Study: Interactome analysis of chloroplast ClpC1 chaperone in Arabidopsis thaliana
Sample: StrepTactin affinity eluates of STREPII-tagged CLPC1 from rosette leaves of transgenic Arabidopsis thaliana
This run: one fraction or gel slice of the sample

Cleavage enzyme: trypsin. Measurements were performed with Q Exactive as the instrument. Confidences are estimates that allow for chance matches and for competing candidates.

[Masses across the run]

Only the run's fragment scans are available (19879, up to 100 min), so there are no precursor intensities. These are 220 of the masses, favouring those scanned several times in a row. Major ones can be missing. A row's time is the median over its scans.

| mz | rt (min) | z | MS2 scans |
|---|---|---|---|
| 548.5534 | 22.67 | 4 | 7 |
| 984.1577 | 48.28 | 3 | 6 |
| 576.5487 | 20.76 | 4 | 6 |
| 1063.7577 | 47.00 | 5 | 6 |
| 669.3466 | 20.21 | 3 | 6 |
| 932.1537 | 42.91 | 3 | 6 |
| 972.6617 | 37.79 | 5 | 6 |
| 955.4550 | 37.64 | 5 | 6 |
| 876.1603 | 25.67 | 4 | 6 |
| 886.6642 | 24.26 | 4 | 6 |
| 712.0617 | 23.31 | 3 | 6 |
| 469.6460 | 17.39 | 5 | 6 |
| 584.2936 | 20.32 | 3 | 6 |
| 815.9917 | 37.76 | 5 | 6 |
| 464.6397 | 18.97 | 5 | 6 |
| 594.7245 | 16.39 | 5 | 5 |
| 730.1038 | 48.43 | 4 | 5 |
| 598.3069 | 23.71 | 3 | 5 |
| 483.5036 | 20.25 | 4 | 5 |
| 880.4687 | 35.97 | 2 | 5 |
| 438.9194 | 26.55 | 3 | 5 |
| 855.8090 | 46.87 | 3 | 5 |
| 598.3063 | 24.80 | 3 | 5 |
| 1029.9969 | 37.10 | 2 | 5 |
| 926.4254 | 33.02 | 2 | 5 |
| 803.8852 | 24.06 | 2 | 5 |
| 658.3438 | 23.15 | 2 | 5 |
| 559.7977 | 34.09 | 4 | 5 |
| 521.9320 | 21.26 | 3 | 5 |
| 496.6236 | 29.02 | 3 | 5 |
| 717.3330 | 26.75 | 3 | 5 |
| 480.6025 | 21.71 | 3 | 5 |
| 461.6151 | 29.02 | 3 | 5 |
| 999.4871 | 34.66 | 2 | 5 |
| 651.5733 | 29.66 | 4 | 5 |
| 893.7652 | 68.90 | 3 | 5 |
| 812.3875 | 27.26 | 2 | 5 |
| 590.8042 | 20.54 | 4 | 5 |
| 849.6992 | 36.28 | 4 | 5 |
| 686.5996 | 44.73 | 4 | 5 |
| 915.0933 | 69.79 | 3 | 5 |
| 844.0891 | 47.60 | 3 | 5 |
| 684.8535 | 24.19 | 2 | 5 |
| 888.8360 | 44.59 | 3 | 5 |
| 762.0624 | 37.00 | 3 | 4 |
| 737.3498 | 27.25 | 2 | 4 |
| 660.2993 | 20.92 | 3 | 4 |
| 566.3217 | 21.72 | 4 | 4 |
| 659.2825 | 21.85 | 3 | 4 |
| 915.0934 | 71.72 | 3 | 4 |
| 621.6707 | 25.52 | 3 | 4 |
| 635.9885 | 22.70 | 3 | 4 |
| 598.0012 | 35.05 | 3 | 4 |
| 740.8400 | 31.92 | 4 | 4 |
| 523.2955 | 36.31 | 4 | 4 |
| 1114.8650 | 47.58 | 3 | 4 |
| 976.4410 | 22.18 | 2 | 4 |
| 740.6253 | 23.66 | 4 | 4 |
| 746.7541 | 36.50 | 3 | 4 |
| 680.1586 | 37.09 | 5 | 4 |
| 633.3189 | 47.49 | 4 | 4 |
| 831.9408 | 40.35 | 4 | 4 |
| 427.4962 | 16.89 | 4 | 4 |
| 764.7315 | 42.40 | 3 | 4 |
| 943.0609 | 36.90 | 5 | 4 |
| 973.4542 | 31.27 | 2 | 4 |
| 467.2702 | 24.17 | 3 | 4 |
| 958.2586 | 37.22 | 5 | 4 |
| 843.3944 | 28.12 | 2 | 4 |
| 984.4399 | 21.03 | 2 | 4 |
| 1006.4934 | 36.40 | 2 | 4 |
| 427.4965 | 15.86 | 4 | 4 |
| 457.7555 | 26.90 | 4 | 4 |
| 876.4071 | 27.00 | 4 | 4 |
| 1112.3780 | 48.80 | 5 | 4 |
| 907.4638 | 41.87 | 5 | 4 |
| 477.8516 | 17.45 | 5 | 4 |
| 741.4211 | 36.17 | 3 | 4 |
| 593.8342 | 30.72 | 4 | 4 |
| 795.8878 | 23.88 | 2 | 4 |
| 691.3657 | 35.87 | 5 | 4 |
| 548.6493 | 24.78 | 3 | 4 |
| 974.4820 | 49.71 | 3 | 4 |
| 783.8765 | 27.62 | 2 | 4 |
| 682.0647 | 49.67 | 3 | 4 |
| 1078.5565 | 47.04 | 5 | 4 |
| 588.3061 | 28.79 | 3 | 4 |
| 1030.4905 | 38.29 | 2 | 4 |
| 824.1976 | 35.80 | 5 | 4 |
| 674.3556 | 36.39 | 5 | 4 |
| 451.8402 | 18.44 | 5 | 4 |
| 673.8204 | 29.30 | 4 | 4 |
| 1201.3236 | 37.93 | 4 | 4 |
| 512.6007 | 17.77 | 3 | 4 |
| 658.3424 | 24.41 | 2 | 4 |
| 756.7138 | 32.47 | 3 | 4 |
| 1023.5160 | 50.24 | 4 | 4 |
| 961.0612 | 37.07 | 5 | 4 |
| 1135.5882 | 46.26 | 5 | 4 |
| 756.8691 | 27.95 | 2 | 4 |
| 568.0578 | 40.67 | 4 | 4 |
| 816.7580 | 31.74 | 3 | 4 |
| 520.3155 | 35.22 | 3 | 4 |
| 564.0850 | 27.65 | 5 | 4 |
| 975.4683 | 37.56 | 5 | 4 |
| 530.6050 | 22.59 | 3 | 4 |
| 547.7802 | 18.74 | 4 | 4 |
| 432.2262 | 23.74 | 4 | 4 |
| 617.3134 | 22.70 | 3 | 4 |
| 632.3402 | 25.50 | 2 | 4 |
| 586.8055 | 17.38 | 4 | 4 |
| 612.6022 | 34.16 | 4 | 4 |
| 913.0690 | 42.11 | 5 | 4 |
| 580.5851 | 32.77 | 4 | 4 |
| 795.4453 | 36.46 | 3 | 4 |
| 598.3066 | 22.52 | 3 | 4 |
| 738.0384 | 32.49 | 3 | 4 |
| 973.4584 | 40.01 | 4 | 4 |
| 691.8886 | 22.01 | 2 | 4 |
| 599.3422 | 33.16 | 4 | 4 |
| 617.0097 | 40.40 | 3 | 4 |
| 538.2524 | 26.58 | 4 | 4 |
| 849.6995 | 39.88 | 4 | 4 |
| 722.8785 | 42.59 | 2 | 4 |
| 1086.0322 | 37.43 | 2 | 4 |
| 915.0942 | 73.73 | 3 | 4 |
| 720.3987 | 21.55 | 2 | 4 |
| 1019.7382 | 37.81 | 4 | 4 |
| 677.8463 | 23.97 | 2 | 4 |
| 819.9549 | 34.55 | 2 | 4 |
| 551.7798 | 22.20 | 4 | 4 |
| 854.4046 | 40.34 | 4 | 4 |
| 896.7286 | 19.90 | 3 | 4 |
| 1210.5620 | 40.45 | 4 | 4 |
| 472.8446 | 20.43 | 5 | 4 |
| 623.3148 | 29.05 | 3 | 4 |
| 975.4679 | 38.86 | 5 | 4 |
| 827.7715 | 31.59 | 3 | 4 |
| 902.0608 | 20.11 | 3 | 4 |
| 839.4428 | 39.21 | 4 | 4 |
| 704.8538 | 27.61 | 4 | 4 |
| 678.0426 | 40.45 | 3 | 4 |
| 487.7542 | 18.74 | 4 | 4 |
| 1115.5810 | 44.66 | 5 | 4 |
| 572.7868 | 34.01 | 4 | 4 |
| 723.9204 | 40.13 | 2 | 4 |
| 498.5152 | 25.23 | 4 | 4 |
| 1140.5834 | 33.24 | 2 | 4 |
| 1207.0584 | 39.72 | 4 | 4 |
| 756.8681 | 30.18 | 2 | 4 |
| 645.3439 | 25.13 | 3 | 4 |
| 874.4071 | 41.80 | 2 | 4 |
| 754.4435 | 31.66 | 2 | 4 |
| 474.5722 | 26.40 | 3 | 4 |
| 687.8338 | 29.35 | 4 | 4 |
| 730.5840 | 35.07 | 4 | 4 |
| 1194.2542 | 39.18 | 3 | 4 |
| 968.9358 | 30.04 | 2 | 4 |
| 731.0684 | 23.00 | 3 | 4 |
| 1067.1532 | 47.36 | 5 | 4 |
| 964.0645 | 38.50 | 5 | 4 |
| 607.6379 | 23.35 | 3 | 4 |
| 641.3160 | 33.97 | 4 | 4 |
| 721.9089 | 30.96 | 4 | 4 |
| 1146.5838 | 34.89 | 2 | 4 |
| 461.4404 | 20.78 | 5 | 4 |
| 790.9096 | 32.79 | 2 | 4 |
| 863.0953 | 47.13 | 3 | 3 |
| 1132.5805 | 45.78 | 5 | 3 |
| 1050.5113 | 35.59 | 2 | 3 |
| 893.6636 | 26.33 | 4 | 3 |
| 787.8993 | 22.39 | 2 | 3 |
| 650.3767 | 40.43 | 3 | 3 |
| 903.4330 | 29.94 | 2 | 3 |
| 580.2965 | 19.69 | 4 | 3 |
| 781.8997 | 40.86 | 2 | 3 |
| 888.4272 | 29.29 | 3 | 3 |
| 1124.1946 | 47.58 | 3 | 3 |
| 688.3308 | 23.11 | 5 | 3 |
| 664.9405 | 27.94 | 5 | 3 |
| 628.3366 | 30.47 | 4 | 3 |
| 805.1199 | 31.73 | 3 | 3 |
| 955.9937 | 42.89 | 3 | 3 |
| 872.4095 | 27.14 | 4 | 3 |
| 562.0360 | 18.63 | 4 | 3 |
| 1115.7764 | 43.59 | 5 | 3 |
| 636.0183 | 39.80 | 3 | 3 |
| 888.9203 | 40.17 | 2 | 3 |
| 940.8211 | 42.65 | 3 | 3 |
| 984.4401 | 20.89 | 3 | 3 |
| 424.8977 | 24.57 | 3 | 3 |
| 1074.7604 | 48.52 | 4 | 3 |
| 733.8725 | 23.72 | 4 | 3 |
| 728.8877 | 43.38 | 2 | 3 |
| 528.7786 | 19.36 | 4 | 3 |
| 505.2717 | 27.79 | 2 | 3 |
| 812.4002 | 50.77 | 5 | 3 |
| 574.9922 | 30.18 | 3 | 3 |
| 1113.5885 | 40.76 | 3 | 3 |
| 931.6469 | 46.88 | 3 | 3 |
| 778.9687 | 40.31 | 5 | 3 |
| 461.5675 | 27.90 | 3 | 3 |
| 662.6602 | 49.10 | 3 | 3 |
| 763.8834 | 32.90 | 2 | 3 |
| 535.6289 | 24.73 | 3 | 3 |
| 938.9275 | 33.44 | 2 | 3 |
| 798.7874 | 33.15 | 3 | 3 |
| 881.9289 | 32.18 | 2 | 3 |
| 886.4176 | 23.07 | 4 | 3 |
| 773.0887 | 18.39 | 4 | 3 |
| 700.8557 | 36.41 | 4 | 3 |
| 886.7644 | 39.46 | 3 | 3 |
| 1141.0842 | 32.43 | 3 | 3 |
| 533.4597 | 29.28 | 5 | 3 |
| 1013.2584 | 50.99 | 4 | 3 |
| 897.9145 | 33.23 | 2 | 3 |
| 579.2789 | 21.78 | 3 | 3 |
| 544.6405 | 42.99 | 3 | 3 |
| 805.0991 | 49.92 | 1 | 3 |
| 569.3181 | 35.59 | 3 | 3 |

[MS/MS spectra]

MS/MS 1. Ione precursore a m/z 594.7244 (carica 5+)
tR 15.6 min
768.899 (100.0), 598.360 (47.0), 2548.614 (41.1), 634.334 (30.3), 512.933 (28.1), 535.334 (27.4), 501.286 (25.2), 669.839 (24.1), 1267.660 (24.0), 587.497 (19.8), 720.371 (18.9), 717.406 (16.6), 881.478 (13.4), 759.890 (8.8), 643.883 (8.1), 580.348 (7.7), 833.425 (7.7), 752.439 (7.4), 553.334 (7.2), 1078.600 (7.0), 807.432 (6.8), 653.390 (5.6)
Annotation: y14²⁺ = 768.899; y5 = 598.360; y11²⁺ = 634.334; y14³⁺ = 512.933; b5-H2O = 535.334; y12²⁺ = 669.839; y11 = 1267.660; y13²⁺ = 720.371; b13²⁺ = 717.406; y14-H2O²⁺ = 759.890; b12-H2O²⁺ = 643.883; y5-H2O = 580.348; y15²⁺ = 833.425; b5 = 553.334
Candidates:
1. EVKPVPTKPVTQEPTAPKEDEAPPKEK: 90%
Source protein: Protein TIC 62, chloroplastic (TIC62, Q8H0U5)

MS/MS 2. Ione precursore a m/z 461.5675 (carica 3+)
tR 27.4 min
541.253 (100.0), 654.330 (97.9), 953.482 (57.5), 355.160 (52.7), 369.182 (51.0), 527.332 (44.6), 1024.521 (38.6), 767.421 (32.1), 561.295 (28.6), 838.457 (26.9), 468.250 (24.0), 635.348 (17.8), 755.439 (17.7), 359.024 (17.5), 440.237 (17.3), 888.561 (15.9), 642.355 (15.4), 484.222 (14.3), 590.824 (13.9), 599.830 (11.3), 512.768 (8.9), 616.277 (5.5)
Annotation: y5 = 541.253; y6 = 654.330; y9 = 953.482; y10 = 1024.521; y7 = 767.421; y11²⁺ = 561.295; y8 = 838.457; y9-H2O²⁺ = 468.250; y4 = 484.222; y10²⁺ = 512.768; b6 = 616.277
Candidates:
1. NFPADAILGDGHR: 99%
Source protein: Subtilisin-like protease SBT1.6 (SBT1.6, O49607)

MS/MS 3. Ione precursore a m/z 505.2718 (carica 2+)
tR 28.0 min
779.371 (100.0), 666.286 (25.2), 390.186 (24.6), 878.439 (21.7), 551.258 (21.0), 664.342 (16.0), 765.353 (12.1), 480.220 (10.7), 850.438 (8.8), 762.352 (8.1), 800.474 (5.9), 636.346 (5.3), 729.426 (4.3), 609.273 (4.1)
Annotation: b7 = 779.371; b7²⁺ = 390.186; b8 = 878.439; b5 = 551.258; b6 = 664.342; internal-HNID = 480.220; a8 = 850.438; a6 = 636.346
Candidates:
1. LGEHNIDVL: 98%
Source protein: Trypsin (P00761, Sus scrofa), a common contaminant

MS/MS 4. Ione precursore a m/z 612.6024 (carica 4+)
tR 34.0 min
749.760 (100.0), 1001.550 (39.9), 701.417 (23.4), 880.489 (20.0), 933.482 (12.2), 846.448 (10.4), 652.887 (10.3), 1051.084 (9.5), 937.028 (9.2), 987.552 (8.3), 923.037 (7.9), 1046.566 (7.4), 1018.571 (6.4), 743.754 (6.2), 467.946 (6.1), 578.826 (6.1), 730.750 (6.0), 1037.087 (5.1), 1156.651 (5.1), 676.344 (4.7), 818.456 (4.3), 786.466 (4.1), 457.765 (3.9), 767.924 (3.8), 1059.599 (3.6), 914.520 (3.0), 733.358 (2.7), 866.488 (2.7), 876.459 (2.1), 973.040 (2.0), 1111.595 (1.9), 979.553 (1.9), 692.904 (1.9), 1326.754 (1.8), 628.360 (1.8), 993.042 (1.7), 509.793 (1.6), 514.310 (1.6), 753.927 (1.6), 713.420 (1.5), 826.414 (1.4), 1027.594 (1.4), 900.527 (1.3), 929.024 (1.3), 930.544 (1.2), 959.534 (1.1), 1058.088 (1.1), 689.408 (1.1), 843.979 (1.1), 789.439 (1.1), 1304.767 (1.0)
Annotation: y21³⁺ = 749.760; y13²⁺ = 701.417; b9 = 933.482; y12²⁺ = 652.887; b10 = 1046.566; a10 = 1018.571; y13³⁺ = 467.946; y20³⁺ = 730.750; b20²⁺ = 1037.087; b16²⁺ = 818.456; y15²⁺ = 786.466; b8 = 876.459; y13-NH3²⁺ = 692.904; y6 = 713.420; y17²⁺ = 900.527; y16²⁺ = 843.979; y12 = 1304.767
Candidates:
1. SIGSFRLDGIPPAPR[Methyl]GVPQIEVK: 45%
2. SLGSFRLDGIPPAPR[Methyl]GVPQIEVK: 45%
3. none of these: 10%
These differ only by I and L, which have the same mass.
Source protein: Heat shock 70 kDa protein 6, chloroplastic (HSP70-6, Q9STW6) (or a close relative)

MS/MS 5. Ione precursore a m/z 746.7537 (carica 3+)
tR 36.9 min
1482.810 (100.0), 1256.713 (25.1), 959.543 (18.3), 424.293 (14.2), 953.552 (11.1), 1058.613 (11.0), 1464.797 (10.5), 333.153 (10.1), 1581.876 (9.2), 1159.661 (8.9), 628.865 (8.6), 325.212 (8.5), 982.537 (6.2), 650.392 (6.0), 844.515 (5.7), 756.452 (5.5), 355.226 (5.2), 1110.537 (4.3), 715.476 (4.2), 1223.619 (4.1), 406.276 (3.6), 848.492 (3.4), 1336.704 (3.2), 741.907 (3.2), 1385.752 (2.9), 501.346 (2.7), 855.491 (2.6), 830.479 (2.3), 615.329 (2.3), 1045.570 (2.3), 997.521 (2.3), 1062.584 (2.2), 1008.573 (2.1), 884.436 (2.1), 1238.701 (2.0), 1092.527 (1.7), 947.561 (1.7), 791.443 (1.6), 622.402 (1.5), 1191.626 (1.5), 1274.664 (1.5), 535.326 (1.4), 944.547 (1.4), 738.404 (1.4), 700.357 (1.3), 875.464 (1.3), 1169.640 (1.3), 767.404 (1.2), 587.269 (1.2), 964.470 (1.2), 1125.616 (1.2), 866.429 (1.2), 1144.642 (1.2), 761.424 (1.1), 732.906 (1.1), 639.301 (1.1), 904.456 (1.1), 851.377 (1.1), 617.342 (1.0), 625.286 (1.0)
Annotation: y13 = 1482.810; y11 = 1256.713; y8 = 959.543; internal-PVKV = 424.293; y17²⁺ = 953.552; y9 = 1058.613; y13-H2O = 1464.797; b2 = 333.153; y14 = 1581.876; y10 = 1159.661; y11²⁺ = 628.865; b8 = 982.537; internal-PVKVPE = 650.392; y7 = 844.515; y6 = 715.476; y13²⁺ = 741.907; y12 = 1385.752; y4 = 501.346; y15²⁺ = 855.491; y18-H2O²⁺ = 1008.573; y11-H2O = 1238.701; y14²⁺ = 791.443; y17-H2O²⁺ = 944.547; y13-H2O²⁺ = 732.906; internal-PEPTVD = 639.301
Candidates:
1. [Carbamidomethyl]-FQPVKVPEPTVDETIQILK: 70%
2. none of these: 30%
Source protein: Chaperone protein ClpC1, chloroplastic (CLPC1, Q9FI56), if the peptide is right

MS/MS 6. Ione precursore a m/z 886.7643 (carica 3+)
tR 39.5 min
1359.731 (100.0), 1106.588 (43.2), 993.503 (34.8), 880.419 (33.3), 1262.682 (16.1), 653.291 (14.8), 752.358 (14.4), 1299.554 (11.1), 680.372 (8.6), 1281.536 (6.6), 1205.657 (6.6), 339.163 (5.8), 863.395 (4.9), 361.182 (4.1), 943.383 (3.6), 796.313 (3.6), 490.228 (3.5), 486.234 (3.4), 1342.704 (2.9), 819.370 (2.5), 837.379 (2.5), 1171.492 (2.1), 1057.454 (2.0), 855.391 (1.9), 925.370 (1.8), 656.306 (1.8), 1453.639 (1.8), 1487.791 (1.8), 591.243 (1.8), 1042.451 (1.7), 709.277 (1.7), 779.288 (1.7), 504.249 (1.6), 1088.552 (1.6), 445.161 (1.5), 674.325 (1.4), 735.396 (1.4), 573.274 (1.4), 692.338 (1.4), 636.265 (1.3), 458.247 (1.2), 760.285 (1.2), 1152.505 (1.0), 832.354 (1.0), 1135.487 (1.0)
Annotation: y12 = 1359.731; y9 = 1106.588; y8 = 993.503; y7 = 880.419; y11 = 1262.682; y5 = 653.291; y6 = 752.358; b11 = 1299.554; y12²⁺ = 680.372; b11-H2O = 1281.536; y10 = 1205.657; y7-NH3 = 863.395; y3 = 361.182; y4 = 490.228; b4-H2O = 486.234; y12-NH3 = 1342.704; b7-H2O = 837.379; b10 = 1171.492; b9 = 1057.454; b7 = 855.391; b13 = 1453.639; y13 = 1487.791; b4 = 504.249; y13-H2O²⁺ = 735.396; b5-H2O = 573.274; y5-NH3 = 636.265
Candidates:
1. EQVFSTYSDNQPGVLIQVYEGER: 99%
Source protein: Heat shock 70 kDa protein 1 (HSP70-1, P22953) (or a close relative)

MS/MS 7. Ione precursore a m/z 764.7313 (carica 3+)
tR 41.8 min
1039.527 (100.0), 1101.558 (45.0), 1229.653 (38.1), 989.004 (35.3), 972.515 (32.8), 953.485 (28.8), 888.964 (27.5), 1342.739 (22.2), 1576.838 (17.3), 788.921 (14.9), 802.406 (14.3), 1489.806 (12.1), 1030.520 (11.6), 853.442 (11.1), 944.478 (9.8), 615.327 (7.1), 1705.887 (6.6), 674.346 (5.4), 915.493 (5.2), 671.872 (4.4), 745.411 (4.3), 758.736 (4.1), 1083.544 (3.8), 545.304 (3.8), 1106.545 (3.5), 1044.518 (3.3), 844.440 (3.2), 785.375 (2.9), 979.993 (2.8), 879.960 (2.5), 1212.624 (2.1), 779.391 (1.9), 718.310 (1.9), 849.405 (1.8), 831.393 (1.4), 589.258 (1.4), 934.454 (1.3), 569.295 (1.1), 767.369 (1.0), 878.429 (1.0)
Annotation: y18²⁺ = 1039.527; y9 = 1101.558; y10 = 1229.653; y17²⁺ = 989.004; y8 = 972.515; y16²⁺ = 953.485; y15²⁺ = 888.964; y11 = 1342.739; y13 = 1576.838; y13²⁺ = 788.921; y6 = 802.406; y12 = 1489.806; y18-H2O²⁺ = 1030.520; y14²⁺ = 853.442; y16-H2O²⁺ = 944.478; y10²⁺ = 615.327; y14 = 1705.887; y5 = 674.346; y7 = 915.493; y11²⁺ = 671.872; y12²⁺ = 745.411; y9-H2O = 1083.544; y4 = 545.304; y14-H2O²⁺ = 844.440; b8-H2O = 785.375; y17-H2O²⁺ = 979.993; y15-H2O²⁺ = 879.960; y10-NH3 = 1212.624; b6-H2O = 569.295
Candidates:
1. TLTAEAESFLKEGIQEQLER: 99%
Source protein: ATP synthase subunit alpha, chloroplastic (atpA, P56757)

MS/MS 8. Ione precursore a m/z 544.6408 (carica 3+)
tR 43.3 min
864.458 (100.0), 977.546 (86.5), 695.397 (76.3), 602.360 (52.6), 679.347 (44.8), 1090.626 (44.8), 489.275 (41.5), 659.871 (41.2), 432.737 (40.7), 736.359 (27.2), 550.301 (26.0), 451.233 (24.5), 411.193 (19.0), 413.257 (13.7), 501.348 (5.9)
Annotation: y9 = 977.546; y13²⁺ = 695.397; y11²⁺ = 602.360; y10 = 1090.626; y9²⁺ = 489.275
Candidates:
1. EIGELIAKAM[Oxidation]EKVGK: 90%
Source protein: Chaperonin CPN60, mitochondrial (CPN60, P29197)

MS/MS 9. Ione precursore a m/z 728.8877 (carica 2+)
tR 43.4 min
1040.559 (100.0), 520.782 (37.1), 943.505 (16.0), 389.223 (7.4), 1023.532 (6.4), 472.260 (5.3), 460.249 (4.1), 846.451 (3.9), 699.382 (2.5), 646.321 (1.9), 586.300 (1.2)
Annotation: y8 = 1040.559; y8²⁺ = 520.782; y7 = 943.505; y8-NH3 = 1023.532; y7²⁺ = 472.260; y6 = 846.451; y5 = 699.382; y4 = 586.300
Candidates:
1. YGPVPPFLTYFR: 90%
Source protein: Probable carotenoid cleavage dioxygenase 4, chloroplastic (CCD4, O49675)

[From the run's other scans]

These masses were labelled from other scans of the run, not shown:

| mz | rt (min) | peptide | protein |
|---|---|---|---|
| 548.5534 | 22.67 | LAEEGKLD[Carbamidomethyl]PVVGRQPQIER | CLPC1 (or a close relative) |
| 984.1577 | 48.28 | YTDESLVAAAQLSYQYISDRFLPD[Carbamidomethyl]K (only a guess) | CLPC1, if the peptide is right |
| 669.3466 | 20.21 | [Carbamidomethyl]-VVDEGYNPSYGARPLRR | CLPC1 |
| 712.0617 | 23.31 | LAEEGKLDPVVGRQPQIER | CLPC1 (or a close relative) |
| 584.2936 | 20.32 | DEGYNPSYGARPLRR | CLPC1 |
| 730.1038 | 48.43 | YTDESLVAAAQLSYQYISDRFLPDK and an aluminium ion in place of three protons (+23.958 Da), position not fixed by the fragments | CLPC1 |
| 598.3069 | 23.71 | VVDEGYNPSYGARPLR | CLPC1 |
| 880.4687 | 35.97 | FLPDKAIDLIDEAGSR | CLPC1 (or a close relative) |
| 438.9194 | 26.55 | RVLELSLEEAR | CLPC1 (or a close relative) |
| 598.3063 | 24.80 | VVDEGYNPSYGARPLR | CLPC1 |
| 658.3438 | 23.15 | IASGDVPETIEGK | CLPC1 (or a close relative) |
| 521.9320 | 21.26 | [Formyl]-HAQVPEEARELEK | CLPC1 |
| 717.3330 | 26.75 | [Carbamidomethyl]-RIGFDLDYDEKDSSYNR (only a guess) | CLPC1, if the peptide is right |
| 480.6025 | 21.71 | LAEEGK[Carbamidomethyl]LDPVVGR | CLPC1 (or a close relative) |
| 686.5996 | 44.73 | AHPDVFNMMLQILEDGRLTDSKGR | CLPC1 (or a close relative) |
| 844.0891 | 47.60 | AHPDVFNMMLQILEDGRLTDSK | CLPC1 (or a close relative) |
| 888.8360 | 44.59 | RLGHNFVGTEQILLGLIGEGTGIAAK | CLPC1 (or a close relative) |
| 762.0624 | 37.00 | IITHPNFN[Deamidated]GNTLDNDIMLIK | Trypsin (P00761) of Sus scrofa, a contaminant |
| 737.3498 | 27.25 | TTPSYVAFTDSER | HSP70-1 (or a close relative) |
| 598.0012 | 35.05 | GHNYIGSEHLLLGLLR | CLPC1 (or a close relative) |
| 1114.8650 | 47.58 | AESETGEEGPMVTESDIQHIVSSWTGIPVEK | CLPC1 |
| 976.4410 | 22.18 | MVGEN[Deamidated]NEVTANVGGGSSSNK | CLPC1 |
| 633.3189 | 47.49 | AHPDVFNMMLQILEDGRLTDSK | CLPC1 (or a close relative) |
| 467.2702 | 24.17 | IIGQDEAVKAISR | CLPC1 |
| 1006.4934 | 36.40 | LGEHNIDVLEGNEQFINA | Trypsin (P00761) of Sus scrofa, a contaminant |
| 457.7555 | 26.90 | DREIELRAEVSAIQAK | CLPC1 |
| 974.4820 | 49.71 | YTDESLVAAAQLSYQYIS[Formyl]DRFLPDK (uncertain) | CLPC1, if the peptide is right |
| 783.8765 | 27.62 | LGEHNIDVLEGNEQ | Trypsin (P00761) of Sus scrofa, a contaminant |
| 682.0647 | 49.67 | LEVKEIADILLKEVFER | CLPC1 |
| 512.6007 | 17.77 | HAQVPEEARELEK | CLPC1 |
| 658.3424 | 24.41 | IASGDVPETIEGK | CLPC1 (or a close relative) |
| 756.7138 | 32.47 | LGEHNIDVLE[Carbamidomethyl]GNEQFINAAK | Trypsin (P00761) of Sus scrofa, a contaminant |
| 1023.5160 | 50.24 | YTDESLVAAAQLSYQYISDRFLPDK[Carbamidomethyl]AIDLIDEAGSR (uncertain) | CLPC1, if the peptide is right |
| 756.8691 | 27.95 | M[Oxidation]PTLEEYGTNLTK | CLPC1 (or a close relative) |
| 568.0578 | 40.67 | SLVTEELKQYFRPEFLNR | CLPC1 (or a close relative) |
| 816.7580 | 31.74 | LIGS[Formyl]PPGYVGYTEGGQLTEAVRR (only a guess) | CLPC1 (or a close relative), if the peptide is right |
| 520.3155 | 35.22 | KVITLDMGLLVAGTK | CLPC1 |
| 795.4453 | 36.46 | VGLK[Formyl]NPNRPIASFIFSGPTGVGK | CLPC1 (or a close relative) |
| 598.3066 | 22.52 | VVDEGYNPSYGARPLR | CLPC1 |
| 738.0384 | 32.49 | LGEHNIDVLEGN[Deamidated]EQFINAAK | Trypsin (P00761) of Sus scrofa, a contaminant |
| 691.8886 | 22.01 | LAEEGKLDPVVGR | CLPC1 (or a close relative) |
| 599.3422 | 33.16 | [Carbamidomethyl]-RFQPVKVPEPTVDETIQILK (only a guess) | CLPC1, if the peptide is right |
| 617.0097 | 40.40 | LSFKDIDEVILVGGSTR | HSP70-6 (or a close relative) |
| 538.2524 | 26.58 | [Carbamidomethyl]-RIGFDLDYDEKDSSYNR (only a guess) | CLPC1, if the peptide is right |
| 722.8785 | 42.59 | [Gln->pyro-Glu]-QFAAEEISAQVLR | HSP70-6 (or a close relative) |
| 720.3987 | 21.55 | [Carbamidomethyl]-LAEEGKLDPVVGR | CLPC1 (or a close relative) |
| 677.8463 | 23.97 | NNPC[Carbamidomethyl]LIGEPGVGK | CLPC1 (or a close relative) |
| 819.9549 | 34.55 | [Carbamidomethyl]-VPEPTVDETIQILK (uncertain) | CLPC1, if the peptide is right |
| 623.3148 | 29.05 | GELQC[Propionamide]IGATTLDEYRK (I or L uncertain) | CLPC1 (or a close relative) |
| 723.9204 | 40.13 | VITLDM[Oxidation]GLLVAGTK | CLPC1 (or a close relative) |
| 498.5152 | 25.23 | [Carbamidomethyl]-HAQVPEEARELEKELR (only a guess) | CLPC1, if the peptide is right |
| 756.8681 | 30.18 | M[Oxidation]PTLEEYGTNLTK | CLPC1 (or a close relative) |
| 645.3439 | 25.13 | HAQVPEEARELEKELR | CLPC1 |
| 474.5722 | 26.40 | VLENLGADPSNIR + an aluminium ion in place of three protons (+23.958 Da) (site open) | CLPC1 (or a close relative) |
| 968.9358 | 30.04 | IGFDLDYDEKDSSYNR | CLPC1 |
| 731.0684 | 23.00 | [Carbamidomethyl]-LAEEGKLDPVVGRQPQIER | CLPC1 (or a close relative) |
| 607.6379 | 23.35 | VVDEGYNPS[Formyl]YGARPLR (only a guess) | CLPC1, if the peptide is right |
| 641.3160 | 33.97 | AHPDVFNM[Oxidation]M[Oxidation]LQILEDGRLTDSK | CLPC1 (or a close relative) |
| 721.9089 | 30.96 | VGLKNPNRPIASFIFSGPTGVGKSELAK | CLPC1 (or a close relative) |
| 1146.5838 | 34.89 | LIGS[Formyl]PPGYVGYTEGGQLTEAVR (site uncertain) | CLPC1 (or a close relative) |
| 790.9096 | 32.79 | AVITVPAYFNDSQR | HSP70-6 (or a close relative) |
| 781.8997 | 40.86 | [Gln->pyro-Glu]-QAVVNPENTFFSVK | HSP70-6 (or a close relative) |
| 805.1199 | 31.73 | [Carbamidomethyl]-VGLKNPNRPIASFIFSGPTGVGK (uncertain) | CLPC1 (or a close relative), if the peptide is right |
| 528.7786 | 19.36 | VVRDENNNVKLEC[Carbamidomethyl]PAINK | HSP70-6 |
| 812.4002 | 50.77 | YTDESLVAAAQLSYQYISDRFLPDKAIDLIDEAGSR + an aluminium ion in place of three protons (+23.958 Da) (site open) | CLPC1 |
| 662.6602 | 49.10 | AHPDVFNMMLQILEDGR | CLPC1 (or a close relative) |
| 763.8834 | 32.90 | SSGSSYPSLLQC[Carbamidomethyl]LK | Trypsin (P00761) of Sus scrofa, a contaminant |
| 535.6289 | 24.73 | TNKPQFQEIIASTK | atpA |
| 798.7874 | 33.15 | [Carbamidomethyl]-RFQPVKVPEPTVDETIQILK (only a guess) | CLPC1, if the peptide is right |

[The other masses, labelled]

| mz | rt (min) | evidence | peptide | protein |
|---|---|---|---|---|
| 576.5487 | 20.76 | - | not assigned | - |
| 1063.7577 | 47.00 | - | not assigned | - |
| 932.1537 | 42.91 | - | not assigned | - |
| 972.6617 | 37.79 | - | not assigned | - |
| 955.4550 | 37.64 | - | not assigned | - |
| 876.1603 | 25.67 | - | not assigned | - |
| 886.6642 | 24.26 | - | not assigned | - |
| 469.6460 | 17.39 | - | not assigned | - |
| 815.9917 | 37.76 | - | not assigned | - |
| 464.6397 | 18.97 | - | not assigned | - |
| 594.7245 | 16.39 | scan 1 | EVKPVPTKPVTQEPTAPKEDEAPPKEK | TIC62 |
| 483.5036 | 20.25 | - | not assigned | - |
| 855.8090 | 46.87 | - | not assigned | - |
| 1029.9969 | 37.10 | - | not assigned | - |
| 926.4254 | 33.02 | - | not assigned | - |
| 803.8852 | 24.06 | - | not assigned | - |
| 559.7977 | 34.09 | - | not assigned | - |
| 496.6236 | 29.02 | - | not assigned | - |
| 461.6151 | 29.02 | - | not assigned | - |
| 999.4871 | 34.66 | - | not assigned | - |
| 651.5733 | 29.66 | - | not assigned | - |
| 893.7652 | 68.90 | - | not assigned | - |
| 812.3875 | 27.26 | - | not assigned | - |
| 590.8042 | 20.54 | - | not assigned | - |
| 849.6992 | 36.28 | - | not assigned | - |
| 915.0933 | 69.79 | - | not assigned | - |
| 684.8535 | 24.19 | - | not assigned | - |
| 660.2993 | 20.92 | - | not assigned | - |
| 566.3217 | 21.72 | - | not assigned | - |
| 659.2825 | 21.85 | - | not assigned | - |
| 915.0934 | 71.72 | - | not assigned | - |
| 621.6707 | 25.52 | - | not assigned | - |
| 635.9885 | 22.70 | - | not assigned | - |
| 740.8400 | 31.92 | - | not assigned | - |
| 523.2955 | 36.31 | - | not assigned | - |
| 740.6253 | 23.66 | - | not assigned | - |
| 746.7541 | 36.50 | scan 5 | [Carbamidomethyl]-FQPVKVPEPTVDETIQILK (uncertain) | CLPC1, if the peptide is right |
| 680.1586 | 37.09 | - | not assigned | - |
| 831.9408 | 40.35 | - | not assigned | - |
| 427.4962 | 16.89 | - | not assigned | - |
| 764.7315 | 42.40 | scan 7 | TLTAEAESFLKEGIQEQLER | atpA |
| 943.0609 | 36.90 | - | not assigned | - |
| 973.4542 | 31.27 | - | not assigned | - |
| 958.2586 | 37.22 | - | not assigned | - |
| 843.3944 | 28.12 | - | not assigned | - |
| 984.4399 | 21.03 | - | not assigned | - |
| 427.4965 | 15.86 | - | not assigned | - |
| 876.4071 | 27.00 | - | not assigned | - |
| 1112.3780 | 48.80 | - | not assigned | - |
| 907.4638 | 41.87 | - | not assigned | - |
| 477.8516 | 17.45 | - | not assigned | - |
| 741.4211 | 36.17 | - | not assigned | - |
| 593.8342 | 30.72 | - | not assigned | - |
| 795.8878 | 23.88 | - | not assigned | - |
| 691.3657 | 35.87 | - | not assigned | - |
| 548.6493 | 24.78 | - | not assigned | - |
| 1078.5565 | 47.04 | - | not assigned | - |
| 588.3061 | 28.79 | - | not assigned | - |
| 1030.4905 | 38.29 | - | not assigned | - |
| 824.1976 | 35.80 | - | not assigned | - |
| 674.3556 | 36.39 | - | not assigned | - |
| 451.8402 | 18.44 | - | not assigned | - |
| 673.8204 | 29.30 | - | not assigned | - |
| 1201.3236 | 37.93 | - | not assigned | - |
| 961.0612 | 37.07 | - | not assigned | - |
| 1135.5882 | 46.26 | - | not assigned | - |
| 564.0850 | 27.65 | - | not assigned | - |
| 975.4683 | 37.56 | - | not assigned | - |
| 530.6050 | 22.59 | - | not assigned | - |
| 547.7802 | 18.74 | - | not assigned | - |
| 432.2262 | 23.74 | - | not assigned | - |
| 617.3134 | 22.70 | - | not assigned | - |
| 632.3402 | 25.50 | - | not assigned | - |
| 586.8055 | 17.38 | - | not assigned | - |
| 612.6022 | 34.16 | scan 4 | SIGSFRLDGIPPAPR[Methyl]GVPQIEVK (I or L uncertain) | HSP70-6 (or a close relative) |
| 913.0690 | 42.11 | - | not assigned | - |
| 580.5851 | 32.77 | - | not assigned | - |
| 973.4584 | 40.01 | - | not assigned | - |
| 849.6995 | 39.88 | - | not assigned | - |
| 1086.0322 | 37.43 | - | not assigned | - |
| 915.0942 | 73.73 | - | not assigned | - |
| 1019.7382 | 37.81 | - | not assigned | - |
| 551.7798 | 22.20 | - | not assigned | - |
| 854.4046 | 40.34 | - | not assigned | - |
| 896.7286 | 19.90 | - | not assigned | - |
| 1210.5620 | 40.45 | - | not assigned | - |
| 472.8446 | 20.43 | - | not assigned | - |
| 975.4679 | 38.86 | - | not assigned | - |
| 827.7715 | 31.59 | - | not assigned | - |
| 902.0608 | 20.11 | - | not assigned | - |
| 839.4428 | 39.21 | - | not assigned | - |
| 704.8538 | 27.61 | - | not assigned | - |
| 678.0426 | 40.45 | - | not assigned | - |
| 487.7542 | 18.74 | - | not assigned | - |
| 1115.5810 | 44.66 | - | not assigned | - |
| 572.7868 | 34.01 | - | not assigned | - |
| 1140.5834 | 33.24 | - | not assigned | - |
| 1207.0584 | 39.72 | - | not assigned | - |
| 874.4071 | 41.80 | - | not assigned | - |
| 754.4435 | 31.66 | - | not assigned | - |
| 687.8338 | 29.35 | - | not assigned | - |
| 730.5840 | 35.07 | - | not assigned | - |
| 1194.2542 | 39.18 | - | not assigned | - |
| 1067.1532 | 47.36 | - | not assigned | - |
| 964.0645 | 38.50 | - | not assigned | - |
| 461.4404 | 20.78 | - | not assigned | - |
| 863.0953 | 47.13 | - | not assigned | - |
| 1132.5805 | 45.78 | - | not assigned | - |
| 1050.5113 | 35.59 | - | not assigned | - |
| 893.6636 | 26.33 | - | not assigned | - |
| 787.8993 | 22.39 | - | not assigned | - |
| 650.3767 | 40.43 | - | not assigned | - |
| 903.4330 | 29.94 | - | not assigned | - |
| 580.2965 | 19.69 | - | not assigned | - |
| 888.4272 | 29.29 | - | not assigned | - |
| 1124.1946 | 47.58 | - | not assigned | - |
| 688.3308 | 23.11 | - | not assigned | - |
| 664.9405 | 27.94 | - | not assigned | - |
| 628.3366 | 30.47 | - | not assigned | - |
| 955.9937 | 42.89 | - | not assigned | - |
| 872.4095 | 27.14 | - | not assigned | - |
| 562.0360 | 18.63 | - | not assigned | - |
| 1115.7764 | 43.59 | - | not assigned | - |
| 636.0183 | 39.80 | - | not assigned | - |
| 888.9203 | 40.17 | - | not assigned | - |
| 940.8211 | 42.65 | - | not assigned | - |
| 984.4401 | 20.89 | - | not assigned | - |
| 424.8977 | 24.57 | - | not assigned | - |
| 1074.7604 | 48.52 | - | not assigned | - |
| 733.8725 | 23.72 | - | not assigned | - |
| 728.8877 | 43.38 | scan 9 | YGPVPPFLTYFR | CCD4 |
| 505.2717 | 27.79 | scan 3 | LGEHNIDVL | Trypsin (P00761) of Sus scrofa, a contaminant |
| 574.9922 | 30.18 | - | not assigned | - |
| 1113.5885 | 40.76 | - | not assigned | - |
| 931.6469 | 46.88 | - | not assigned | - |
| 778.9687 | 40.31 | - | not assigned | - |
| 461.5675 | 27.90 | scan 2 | NFPADAILGDGHR | SBT1.6 |
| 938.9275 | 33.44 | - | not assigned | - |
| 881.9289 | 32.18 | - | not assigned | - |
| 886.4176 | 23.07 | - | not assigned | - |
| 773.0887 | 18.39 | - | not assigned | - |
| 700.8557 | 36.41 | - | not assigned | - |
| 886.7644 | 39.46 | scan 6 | EQVFSTYSDNQPGVLIQVYEGER | HSP70-1 (or a close relative) |
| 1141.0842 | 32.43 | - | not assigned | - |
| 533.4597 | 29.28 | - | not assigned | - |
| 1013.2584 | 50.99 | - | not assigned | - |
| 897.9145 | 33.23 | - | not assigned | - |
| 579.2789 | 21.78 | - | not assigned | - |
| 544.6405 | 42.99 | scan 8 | EIGELIAKAM[Oxidation]EKVGK | CPN60 |
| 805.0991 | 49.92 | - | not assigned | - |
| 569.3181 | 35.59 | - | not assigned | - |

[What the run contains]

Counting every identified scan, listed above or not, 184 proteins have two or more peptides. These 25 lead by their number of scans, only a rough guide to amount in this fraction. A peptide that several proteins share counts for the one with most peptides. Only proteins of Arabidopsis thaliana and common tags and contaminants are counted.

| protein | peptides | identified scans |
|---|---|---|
| Chaperone protein ClpC1, chloroplastic (CLPC1, Q9FI56) | 184 | 2776 |
| Trypsin (P00761, Sus scrofa), a common contaminant | 30 | 173 |
| Heat shock 70 kDa protein 6, chloroplastic (HSP70-6, Q9STW6) | 37 | 108 |
| Heat shock 70 kDa protein 1 (HSP70-1, P22953) | 25 | 59 |
| ATP synthase subunit alpha, chloroplastic (atpA, P56757) | 21 | 53 |
| Chaperonin 60 subunit alpha 1, chloroplastic (CPN60A1, P21238) | 23 | 38 |
| Transketolase-1, chloroplastic (TKL-1, Q8RWV0) | 20 | 33 |
| Heat shock protein 90-5, chloroplastic (HSP90-5, Q9SIF2) | 23 | 31 |
| Heat shock 70 kDa protein 10, mitochondrial (HSP70-10, Q9LDZ0) | 16 | 31 |
| Chaperonin 60 subunit beta 1, chloroplastic (CPN60B1, P21240) | 21 | 29 |
| DEAD-box ATP-dependent RNA helicase 37 (RH37, Q84W89) | 18 | 28 |
| Subtilisin-like protease SBT1.7 (SBT1.7, O65351) | 15 | 27 |
| Subtilisin-like protease SBT1.4 (SBT1.4, Q9LVJ1) | 11 | 27 |
| Chaperone protein ClpC2, chloroplastic (CLPC2, Q9SXJ7) | 17 | 26 |
| V-type proton ATPase catalytic subunit A (VHA-A, O23654) | 18 | 25 |
| Heat shock 70 kDa protein BIP1 (BIP1, Q9LKR3) | 17 | 25 |
| Myrosinase 2 (TGG2, Q9C5C2) | 13 | 25 |
| Heat shock 70 kDa protein 7, chloroplastic (HSP70-7, Q9LTX9) | 11 | 24 |
| Heat shock protein 90-2 (HSP90-2, P55737) (or a close relative) | 13 | 21 |
| Chaperonin CPN60-like 1, mitochondrial (At2g33210, Q8L7B5) | 13 | 21 |
| Putative elongation factor TypA-like SVR3, chloroplastic (SVR3, F4K410) | 12 | 21 |
| Subtilisin-like protease SBT1.6 (SBT1.6, O49607) | 10 | 21 |
| Ribulose bisphosphate carboxylase/oxygenase activase, chloroplastic (RCA, P10896) | 9 | 21 |
| Heat shock 70 kDa protein 9, mitochondrial (HSP70-9, Q8GUM2) | 12 | 19 |
| Protein EXECUTER 2, chloroplastic (EX2, Q94AT5) | 13 | 18 |